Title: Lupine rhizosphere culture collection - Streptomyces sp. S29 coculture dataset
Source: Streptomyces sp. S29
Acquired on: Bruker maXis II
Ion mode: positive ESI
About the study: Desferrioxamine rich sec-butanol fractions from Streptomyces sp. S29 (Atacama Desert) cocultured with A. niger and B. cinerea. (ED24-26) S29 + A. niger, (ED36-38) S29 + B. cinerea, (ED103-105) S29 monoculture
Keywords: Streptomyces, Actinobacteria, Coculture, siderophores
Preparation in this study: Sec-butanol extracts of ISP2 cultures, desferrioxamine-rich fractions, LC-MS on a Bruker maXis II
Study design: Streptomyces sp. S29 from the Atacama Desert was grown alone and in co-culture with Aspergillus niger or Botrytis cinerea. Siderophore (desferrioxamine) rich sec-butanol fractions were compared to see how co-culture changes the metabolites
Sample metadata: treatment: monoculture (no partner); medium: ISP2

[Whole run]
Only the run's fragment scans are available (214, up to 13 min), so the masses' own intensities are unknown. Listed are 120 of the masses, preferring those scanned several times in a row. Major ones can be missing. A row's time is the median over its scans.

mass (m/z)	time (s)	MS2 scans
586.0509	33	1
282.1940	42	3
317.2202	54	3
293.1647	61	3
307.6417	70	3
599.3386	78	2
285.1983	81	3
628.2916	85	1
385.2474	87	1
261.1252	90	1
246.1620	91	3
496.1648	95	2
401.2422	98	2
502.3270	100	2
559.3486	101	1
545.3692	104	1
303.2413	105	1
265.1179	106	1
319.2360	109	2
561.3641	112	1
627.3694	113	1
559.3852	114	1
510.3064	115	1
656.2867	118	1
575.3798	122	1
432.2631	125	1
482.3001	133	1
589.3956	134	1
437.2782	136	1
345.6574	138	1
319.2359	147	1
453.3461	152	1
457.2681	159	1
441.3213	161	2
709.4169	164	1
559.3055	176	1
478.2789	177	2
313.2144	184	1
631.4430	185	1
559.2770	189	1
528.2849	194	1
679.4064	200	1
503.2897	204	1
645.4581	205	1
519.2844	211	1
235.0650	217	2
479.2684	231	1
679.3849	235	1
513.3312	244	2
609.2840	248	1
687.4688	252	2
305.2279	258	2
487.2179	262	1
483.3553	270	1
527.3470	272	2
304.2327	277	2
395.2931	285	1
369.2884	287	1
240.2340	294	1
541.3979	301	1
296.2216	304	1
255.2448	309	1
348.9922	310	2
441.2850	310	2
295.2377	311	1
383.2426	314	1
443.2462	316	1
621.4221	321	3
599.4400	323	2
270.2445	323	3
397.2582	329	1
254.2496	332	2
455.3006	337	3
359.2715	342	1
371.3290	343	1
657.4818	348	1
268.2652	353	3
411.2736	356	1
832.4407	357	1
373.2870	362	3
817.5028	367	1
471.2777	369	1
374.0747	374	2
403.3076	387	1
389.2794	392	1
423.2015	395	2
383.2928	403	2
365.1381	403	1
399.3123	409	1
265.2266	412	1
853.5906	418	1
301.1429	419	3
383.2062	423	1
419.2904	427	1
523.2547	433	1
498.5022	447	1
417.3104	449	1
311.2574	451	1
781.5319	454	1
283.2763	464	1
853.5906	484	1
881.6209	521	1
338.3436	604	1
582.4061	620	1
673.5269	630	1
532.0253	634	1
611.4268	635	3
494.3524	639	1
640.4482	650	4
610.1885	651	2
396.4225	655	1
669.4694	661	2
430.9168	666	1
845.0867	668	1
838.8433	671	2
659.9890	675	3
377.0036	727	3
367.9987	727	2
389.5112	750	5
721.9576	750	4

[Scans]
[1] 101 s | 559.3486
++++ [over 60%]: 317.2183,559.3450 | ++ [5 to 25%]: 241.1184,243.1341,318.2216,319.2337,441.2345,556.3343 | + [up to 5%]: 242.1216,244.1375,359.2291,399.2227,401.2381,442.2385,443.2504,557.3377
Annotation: [M+H]+ of C25H46N6O8; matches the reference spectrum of CC(=O)N(O)CCCCCNC(=O)CCC(=O)N(O)CCCCCNC(=O)CCC(=O)NCCCCNC=O.
Peak formulas, by exact mass: m/z 317.2183 C14H29N4O4+; m/z 319.2337 C14H31N4O4+; m/z 359.2291 C16H31N4O5+; m/z 399.2227 C18H31N4O6+ (loss of C7H16N2O2); m/z 401.2381 C18H33N4O6+ (loss of C7H14N2O2); m/z 441.2345 C20H33N4O7+ (loss of C5H14N2O); m/z 443.2504 C20H35N4O7+ (loss of C5H12N2O)

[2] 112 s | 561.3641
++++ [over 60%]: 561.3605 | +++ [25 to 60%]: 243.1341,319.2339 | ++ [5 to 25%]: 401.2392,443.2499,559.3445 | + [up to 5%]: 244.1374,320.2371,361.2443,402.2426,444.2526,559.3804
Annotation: [M+H]+ of deferoxamine (C25H48N6O8); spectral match. N(CCCCCN(O)C(C)=O)C(=O)CCC(=O)N(O)CCCCCNC(=O)CCC(=O)N(O)CCCCCN. Class: Organic acids and derivatives / Carboxylic acids and derivatives.
Peak formulas, by exact mass: m/z 319.2339 C14H31N4O4+; m/z 361.2443 C16H33N4O5+; m/z 401.2392 C18H33N4O6+ (loss of C7H16N2O2); m/z 443.2499 C20H35N4O7+ (loss of C5H14N2O); m/z 561.3605 C25H49N6O8+ precursor

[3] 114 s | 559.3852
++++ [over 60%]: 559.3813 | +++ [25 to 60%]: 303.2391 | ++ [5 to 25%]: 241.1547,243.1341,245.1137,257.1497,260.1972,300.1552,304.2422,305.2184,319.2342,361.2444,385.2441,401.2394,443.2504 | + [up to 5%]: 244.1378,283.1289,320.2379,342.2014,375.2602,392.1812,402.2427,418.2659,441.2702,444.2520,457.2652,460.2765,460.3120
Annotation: Likely formula C26H50N6O7 ([M+H]+, ion C26H51N6O7+).
Peak formulas, by exact mass: m/z 241.1547 C12H21N2O3+; m/z 260.1972 C12H26N3O3+; m/z 300.1552 C13H22N3O5+; m/z 303.2391 C14H31N4O3+; m/z 305.2184 C13H29N4O4+; m/z 319.2342 C14H31N4O4+; m/z 342.2014 C16H28N3O5+; m/z 361.2444 C16H33N4O5+ (loss of C10H18N2O2); m/z 375.2602 C17H35N4O5+ (loss of C9H16N2O2); m/z 385.2441 C18H33N4O5+ (loss of C8H18N2O2); m/z 401.2394 C18H33N4O6+ (loss of C8H18N2O); m/z 418.2659 C18H36N5O6+ (loss of C8H15NO); m/z 441.2702 C21H37N4O6+ (loss of C5H14N2O); m/z 443.2504 C20H35N4O7+ (loss of C6H16N2); m/z 457.2652 C21H37N4O7+ (loss of C5H14N2); m/z 460.2765 C20H38N5O7+ (loss of C6H13N); m/z 460.3120 C21H42N5O6+ (loss of C5H9NO); m/z 559.3813 C26H51N6O7+ precursor

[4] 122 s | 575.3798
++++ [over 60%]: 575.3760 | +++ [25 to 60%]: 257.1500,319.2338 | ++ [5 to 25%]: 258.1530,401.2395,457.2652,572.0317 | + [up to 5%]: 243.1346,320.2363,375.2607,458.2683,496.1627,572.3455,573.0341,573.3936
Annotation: Tentatively CCC(=O)N(O)CCCCCNC(=O)CCC(=O)N(O)CCCCCNC(=O)CCC(=O)N(O)CCCCCN or a related isomer (C26H50N6O8, [M+H]+). Likely class: Fatty Acyls.
Peak formulas, by exact mass: m/z 319.2338 C14H31N4O4+; m/z 375.2607 C17H35N4O5+; m/z 401.2395 C18H33N4O6+ (loss of C8H18N2O2); m/z 457.2652 C21H37N4O7+ (loss of C5H14N2O); m/z 575.3760 C26H51N6O8+ precursor
Possible structures for C26H50N6O8 [M+H]+ (probability): 21% CCC(=O)N(O)CCCCCNC(=O)CCC(=O)N(O)CCCCCNC(=O)CCC(=O)N(O)CCCCCN; 79% not listed

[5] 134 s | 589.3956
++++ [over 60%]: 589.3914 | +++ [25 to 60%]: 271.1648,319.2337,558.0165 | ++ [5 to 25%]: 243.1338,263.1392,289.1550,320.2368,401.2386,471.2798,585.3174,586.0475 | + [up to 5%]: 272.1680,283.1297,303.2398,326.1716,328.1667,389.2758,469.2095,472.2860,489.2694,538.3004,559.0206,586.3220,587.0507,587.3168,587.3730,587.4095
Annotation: Likely C3 acyl DFO-B, CCCC(=O)N(O)CCCCCNC(=O)CCC(=O)N(O)CCCCCNC(=O)CCC(=O)N(O)CCCCCN or a close isomer (C27H52N6O8, [M+H]+).
Peak formulas, by exact mass: m/z 243.1338 C11H19N2O4+; m/z 263.1392 C14H19N2O3+; m/z 271.1648 C13H23N2O4+; m/z 289.1550 C16H21N2O3+; m/z 303.2398 C14H31N4O3+; m/z 319.2337 C14H31N4O4+; m/z 326.1716 C15H24N3O5+; m/z 389.2758 C18H37N4O5+; m/z 401.2386 C18H33N4O6+ (loss of C9H20N2O2); m/z 471.2798 C22H39N4O7+ (loss of C5H14N2O); m/z 589.3914 C27H53N6O8+ precursor

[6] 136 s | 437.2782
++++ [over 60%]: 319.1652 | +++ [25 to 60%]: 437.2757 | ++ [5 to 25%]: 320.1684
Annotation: Tentatively legonoxamine D, NCCCCCN(O)C(=O)CCC(=O)NCCCCCN(O)C(=O)Cc1ccccc1 or a related isomer (C22H36N4O5, [M+H]+). Likely class: Benzene and substituted derivatives.
Peak formulas, by exact mass: m/z 319.1652 C17H23N2O4+ (loss of C5H14N2O); m/z 437.2757 C22H37N4O5+ precursor
Possible structures for C22H36N4O5 [M+H]+ (probability): 14% legonoxamine D, NCCCCCN(O)C(=O)CCC(=O)NCCCCCN(O)C(=O)Cc1ccccc1; 86% not listed

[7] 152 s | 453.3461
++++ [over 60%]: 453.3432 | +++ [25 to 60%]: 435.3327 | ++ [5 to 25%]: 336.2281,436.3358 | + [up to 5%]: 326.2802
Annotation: [M+H]+ of C24H44N4O4; best candidate, uncertain: O=C1CCCCC(=O)NCCCCCCNC(=O)CCCCC(=O)NCCCCCCN1. Likely class: Lactams.
Peak formulas, by exact mass: m/z 326.2802 C18H36N3O2+ (loss of C6H9NO2); m/z 336.2281 C18H30N3O3+ (loss of C6H15NO); m/z 435.3327 C24H43N4O3+ (loss of H2O); m/z 453.3432 C24H45N4O4+ precursor
Possible structures for C24H44N4O4 [M+H]+ (probability): 64% O=C1CCCCC(=O)NCCCCCCNC(=O)CCCCC(=O)NCCCCCCN1; 8% O=C1CCCCCNC(=O)CCCCCNC(=O)CCCCCNC(=O)CCCCCN1; 28% not listed

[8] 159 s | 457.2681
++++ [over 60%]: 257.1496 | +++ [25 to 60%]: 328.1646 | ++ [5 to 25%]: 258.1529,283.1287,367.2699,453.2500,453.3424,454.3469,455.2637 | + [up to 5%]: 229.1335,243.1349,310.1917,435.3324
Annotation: Likely formula C21H36N4O7 ([M+H]+, ion C21H37N4O7+).
Peak formulas, by exact mass: m/z 229.1335 C14H17N2O+; m/z 243.1349 C11H19N2O4+; m/z 257.1496 C12H21N2O4+; m/z 283.1287 C13H19N2O5+ (loss of C8H18N2O2); m/z 310.1917 C19H24N3O+; m/z 328.1646 C18H22N3O3+; m/z 367.2699 C19H35N4O3+ (loss of C2H2O4)
Possible structures for C21H36N4O7 [M+H]+ (probability): 13% O=C1CCC(=O)NCCCCCCN(O)C(=O)CCC(=O)NCCCCCN(O)C(=O)C1; 11% O=C1CCC(=O)NCCCCCN(O)C(=O)CCC(=O)NCCCCCN(O)C(=O)CC1 (in silico); 76% not listed

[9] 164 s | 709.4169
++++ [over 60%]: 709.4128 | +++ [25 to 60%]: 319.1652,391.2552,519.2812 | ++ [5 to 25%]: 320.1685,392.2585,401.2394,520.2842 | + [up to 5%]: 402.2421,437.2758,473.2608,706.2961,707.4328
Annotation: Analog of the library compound (CC(=O)NCCCCCN(O)C(=O)CCC(=O)NCCCCCN(O)C(=O)CCC(=O)NCCCCCN(O)C(=O)Cc1ccccc1); mass difference +30.0106, +CH2O. Likely C34H56N6O10, observed as [M+H]+.
Peak formulas, by exact mass: m/z 391.2552 C17H35N4O6+; m/z 473.2608 C21H37N4O8+; m/z 519.2812 C26H39N4O7+ (loss of C8H18N2O3); m/z 709.4128 C34H57N6O10+ precursor

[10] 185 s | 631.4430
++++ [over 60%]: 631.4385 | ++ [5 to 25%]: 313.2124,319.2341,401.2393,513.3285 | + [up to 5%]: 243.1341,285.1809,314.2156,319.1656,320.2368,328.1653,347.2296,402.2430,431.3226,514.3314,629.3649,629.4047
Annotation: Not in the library, but it fragments like C3 acyl DFO-B (CCCC(=O)N(O)CCCCCNC(=O)CCC(=O)N(O)CCCCCNC(=O)CCC(=O)N(O)CCCCCN) offset by +42.0470 = +C3H6. Ion C30H59N6O8+, neutral C30H58N6O8. The formula is firmer than the structure.
Peak formulas, by exact mass: m/z 319.2341 C14H31N4O4+; m/z 401.2393 C18H33N4O6+; m/z 431.3226 C21H43N4O5+; m/z 513.3285 C25H45N4O7+ (loss of C5H14N2O); m/z 631.4385 C30H59N6O8+ precursor

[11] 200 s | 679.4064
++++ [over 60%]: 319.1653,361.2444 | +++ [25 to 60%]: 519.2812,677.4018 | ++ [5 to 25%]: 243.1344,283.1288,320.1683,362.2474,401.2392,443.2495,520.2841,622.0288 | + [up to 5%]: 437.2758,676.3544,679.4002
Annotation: Likely formula C33H54N6O9 ([M+H]+, ion C33H55N6O9+). Likely class: Benzene and substituted derivatives.
Peak formulas, by exact mass: m/z 361.2444 C16H33N4O5+; m/z 401.2392 C18H33N4O6+; m/z 443.2495 C20H35N4O7+; m/z 519.2812 C26H39N4O7+ (loss of C7H16N2O2); m/z 679.4002 C33H55N6O9+ precursor
Possible structures for C33H54N6O9 [M+H]+ (probability): 19% CC(=O)N(O)CCCCCNC(=O)CCC(=O)N(O)CCCCCNC(=O)CCC(=O)N(O)CCCCCNC(=O)Cc1ccccc1; 81% not listed

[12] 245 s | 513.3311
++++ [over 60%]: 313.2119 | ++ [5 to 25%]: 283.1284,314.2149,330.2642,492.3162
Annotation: Likely formula C25H44N4O7 ([M+H]+, ion C25H45N4O7+). Likely class: Macrolactams.
Peak formulas, by exact mass: m/z 283.1284 C13H19N2O5+; m/z 313.2119 C16H29N2O4+; m/z 330.2642 C18H36NO4+ (loss of C7H9N3O3)

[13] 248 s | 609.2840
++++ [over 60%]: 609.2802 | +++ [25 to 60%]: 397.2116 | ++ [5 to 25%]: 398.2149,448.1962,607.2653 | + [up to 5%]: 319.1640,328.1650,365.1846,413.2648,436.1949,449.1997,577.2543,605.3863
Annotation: Likely Reserpine, COC(=O)C1C2CC3c4[nH]c5cc(OC)ccc5c4CCN3CC2CC(OC(=O)c2cc(OC)c(OC)c(OC)c2)C1OC (C33H40N2O9, [M+H]+).
Peak formulas, by exact mass: m/z 319.1640 C17H23N2O4+; m/z 365.1846 C22H25N2O3+; m/z 397.2116 C23H29N2O4+; m/z 436.1949 C22H30NO8+ (loss of C11H11NO); m/z 448.1962 C23H30NO8+ (loss of C10H11NO); m/z 577.2543 C32H37N2O8+ (loss of CH4O); m/z 609.2802 C33H41N2O9+ precursor
Possible structures for C33H40N2O9 [M+H]+ (probability): 72% Reserpine, COC(=O)C1C2CC3c4[nH]c5cc(OC)ccc5c4CCN3CC2CC(OC(=O)c2cc(OC)c(OC)c(OC)c2)C1OC; 17% Methoserpidine, COC(=O)C1C2CC3c4[nH]c5ccc(OC)cc5c4CCN3CC2CC(OC(=O)c2cc(OC)c(OC)c(OC)c2)C1OC; 5% COC(=O)C1C(OC)C(OC(=O)c2cc(OC)c(OC)c(OC)c2)CC2CCN3CCc4c([nH]c5cc(OC)ccc45)C3C21; 6% not listed

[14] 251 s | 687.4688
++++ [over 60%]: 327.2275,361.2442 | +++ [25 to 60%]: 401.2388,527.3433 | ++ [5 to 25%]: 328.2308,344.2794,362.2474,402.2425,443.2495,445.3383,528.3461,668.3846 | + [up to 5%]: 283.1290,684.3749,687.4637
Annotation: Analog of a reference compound (CC(=O)NCCCCCN(O)C(=O)CCC(=O)NCCCCCN(O)C(=O)CCC(=O)NCCCCCN(O)C(C)=O); mass difference +84.0939, +C6H12. Likely C33H62N6O9, observed as [M+H]+. The scaffold is a hypothesis.
Peak formulas, by exact mass: m/z 327.2275 C17H31N2O4+; m/z 361.2442 C16H33N4O5+; m/z 401.2388 C18H33N4O6+; m/z 443.2495 C20H35N4O7+; m/z 445.3383 C22H45N4O5+; m/z 527.3433 C26H47N4O7+ (loss of C7H16N2O2); m/z 687.4637 C33H63N6O9+ precursor

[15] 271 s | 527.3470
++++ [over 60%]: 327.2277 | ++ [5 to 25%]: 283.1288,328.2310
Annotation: Likely formula C26H46N4O7 ([M+H]+, ion C26H47N4O7+). Likely class: Macrolactams.
Peak formulas, by exact mass: m/z 283.1288 C13H19N2O5+; m/z 327.2277 C17H31N2O4+

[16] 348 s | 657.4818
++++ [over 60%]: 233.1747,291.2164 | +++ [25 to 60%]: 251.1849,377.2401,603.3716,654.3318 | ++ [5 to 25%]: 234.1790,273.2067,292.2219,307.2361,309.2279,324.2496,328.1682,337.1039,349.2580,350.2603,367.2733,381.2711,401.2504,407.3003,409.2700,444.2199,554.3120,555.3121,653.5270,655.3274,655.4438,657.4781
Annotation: Likely PPG (11), CC(O)COC(C)COC(C)COC(C)COC(C)COC(C)COC(C)COC(C)COC(C)COC(C)COC(C)CO (C33H68O12, [M+H]+).

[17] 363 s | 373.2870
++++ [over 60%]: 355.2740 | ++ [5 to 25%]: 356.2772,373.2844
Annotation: Likely formula C23H36N2O2 ([M+H]+, ion C23H37N2O2+).
Peak formulas, by exact mass: m/z 355.2740 C23H35N2O+ (loss of H2O); m/z 373.2844 C23H37N2O2+ precursor

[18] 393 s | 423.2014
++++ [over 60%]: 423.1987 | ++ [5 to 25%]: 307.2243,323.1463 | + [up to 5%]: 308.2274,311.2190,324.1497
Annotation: Likely formula C20H32O8 ([M+Na]+, ion C20H32NaO8+).
Peak formulas, by exact mass: m/z 307.2243 C17H32NaO3+ (loss of C3O5); m/z 323.1463 C15H24NaO6+ (loss of C5H8O2); m/z 423.1987 C20H32NaO8+ precursor

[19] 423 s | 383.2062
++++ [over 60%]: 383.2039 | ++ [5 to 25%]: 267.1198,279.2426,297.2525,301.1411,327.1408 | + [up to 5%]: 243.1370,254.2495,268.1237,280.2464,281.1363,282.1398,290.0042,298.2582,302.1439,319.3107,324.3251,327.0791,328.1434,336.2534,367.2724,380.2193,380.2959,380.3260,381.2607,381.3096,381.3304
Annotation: [M+Na]+ of C18H32O7; best candidate, uncertain: Tributyl citrate, CCCCOC(=O)CC(O)(CC(=O)OCCCC)C(=O)OCCCC. Likely class: Carboxylic acids and derivatives.
Peak formulas, by exact mass: m/z 243.1370 C16H19O2+; m/z 267.1198 C12H20NaO5+ (loss of C6H12O2); m/z 281.1363 C13H22NaO5+ (loss of C5H10O2); m/z 327.1408 C14H24NaO7+ (loss of C4H8); m/z 383.2039 C18H32NaO7+ precursor
Possible structures for C18H32O7 [M+Na]+ (probability): 58% Tributyl citrate, CCCCOC(=O)CC(O)(CC(=O)OCCCC)C(=O)OCCCC; 6% C#CCOCCOCCOCCOCCOCCC(=O)OC(C)(C)C; 6% tributan-2-yl 2-hydroxypropane-1,2,3-tricarboxylate, CCC(C)OC(=O)CC(O)(CC(=O)OC(C)CC)C(=O)OC(C)CC; 30% not listed

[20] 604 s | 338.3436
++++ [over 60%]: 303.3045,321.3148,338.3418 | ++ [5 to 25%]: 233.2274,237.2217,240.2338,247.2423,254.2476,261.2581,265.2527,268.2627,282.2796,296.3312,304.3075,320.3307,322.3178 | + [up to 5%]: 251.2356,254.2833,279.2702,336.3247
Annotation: Probably FA 22:1 amide, C22H43NO, as [M+H]+.
Peak formulas, by exact mass: m/z 237.2217 C16H29O+ (loss of C6H15N); m/z 254.2476 C16H32NO+ (loss of C6H12); m/z 254.2833 C17H36N+ (loss of C5H8O); m/z 261.2581 C19H33+; m/z 265.2527 C18H33O+ (loss of C4H11N); m/z 268.2627 C17H34NO+ (loss of C5H10); m/z 282.2796 C18H36NO+ (loss of C4H8); m/z 296.3312 C20H42N+ (loss of C2H2O); m/z 303.3045 C22H39+ (loss of H2O + NH3); m/z 320.3307 C22H42N+ (loss of H2O); m/z 321.3148 C22H41O+ (loss of NH3); m/z 338.3418 C22H44NO+ precursor

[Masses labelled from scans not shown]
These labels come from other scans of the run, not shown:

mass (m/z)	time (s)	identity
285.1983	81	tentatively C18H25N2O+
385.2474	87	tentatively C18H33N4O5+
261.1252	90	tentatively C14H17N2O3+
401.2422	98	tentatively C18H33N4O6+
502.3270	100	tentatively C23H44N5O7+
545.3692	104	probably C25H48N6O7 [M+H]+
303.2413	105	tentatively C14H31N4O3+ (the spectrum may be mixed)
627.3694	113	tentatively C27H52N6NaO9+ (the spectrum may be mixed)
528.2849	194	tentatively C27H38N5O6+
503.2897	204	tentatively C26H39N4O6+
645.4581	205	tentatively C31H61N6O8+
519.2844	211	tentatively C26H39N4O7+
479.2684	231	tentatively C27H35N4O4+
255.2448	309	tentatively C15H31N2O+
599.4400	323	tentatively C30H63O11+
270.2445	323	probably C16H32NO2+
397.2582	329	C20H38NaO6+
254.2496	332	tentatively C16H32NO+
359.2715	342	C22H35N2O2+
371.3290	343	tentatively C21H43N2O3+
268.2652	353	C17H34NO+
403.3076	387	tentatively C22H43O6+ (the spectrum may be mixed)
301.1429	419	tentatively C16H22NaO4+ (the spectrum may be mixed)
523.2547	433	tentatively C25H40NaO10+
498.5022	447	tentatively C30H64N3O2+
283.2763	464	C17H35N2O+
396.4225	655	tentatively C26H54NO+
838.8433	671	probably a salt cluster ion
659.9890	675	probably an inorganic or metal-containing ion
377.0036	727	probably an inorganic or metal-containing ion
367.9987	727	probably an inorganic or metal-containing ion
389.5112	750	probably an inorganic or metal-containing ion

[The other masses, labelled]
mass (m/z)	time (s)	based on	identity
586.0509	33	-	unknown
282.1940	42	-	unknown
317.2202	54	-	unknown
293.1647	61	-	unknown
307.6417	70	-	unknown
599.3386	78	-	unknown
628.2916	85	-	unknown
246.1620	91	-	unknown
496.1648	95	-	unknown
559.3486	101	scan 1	putatively CC(=O)N(O)CCCCCNC(=O)CCC(=O)N(O)CCCCCNC(=O)CCC(=O)NCCCCNC=O, C25H46N6O8 [M+H]+
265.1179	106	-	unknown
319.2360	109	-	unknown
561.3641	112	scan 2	putatively deferoxamine, C25H48N6O8 [M+H]+
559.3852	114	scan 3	probably C26H50N6O7 [M+H]+
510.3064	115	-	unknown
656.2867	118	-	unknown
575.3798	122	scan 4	tentatively CCC(=O)N(O)CCCCCNC(=O)CCC(=O)N(O)CCCCCNC(=O)CCC(=O)N(O)CCCCCN or an isomer, C26H50N6O8 [M+H]+
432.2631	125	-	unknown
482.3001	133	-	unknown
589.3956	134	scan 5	likely C3 acyl DFO-B or an isomer, C27H52N6O8 [M+H]+
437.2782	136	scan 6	tentatively legonoxamine D or an isomer, C22H36N4O5 [M+H]+
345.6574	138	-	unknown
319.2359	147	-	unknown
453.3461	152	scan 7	tentatively O=C1CCCCC(=O)NCCCCCCNC(=O)CCCCC(=O)NCCCCCCN1, C24H44N4O4 [M+H]+, usually a lab contaminant
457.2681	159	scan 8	probably C21H36N4O7 [M+H]+
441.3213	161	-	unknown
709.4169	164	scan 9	probably C34H56N6O10 [M+H]+
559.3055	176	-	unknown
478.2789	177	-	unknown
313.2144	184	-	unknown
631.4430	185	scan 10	C30H59N6O8+
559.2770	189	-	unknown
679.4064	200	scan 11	probably C33H54N6O9 [M+H]+
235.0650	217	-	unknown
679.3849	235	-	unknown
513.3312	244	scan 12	probably C25H44N4O7 [M+H]+
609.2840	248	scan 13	likely Reserpine, C33H40N2O9 [M+H]+, often an added standard
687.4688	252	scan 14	probably C33H62N6O9 [M+H]+
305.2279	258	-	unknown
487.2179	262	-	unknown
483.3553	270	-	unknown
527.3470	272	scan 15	probably C26H46N4O7 [M+H]+
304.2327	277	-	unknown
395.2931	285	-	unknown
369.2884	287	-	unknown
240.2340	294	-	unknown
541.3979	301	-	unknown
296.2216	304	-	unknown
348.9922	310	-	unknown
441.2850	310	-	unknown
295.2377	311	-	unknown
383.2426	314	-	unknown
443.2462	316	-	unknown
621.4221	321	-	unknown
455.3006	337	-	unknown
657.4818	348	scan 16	likely PPG (11), C33H68O12 [M+H]+, usually a lab contaminant
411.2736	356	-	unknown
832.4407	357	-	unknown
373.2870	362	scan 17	probably C23H36N2O2 [M+H]+
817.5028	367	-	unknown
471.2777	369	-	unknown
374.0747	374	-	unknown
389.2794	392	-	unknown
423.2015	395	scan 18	probably C20H32O8 [M+Na]+
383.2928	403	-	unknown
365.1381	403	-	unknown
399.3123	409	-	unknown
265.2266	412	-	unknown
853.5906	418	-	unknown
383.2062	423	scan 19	tentatively Tributyl citrate, C18H32O7 [M+Na]+, usually a lab contaminant
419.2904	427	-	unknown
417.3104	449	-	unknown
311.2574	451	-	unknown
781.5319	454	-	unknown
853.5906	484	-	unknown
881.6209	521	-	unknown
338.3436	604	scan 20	likely FA 22:1 amide, C22H43NO [M+H]+, usually a lab contaminant
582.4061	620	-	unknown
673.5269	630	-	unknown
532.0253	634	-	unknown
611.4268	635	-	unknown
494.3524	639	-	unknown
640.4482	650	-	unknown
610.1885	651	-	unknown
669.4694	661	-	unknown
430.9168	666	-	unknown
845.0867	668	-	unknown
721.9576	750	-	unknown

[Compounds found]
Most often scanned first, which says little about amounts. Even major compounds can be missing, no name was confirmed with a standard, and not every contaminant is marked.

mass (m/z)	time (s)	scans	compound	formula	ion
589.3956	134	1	likely C3 acyl DFO-B or an isomer	C27H52N6O8	[M+H]+
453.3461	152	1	tentatively O=C1CCCCC(=O)NCCCCCCNC(=O)CCCCC(=O)NCCCCCCN1, usually a lab contaminant	C24H44N4O4	[M+H]+
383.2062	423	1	tentatively Tributyl citrate, usually a lab contaminant	C18H32O7	[M+Na]+
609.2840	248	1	likely Reserpine, often an added standard	C33H40N2O9	[M+H]+
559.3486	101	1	putatively CC(=O)N(O)CCCCCNC(=O)CCC(=O)N(O)CCCCCNC(=O)CCC(=O)NCCCCNC=O	C25H46N6O8	[M+H]+
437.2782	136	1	tentatively legonoxamine D or an isomer	C22H36N4O5	[M+H]+
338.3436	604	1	likely FA 22:1 amide, usually a lab contaminant	C22H43NO	[M+H]+
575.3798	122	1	tentatively CCC(=O)N(O)CCCCCNC(=O)CCC(=O)N(O)CCCCCNC(=O)CCC(=O)N(O)CCCCCN or an isomer	C26H50N6O8	[M+H]+
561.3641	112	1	putatively deferoxamine	C25H48N6O8	[M+H]+
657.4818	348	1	likely PPG (11), usually a lab contaminant	C33H68O12	[M+H]+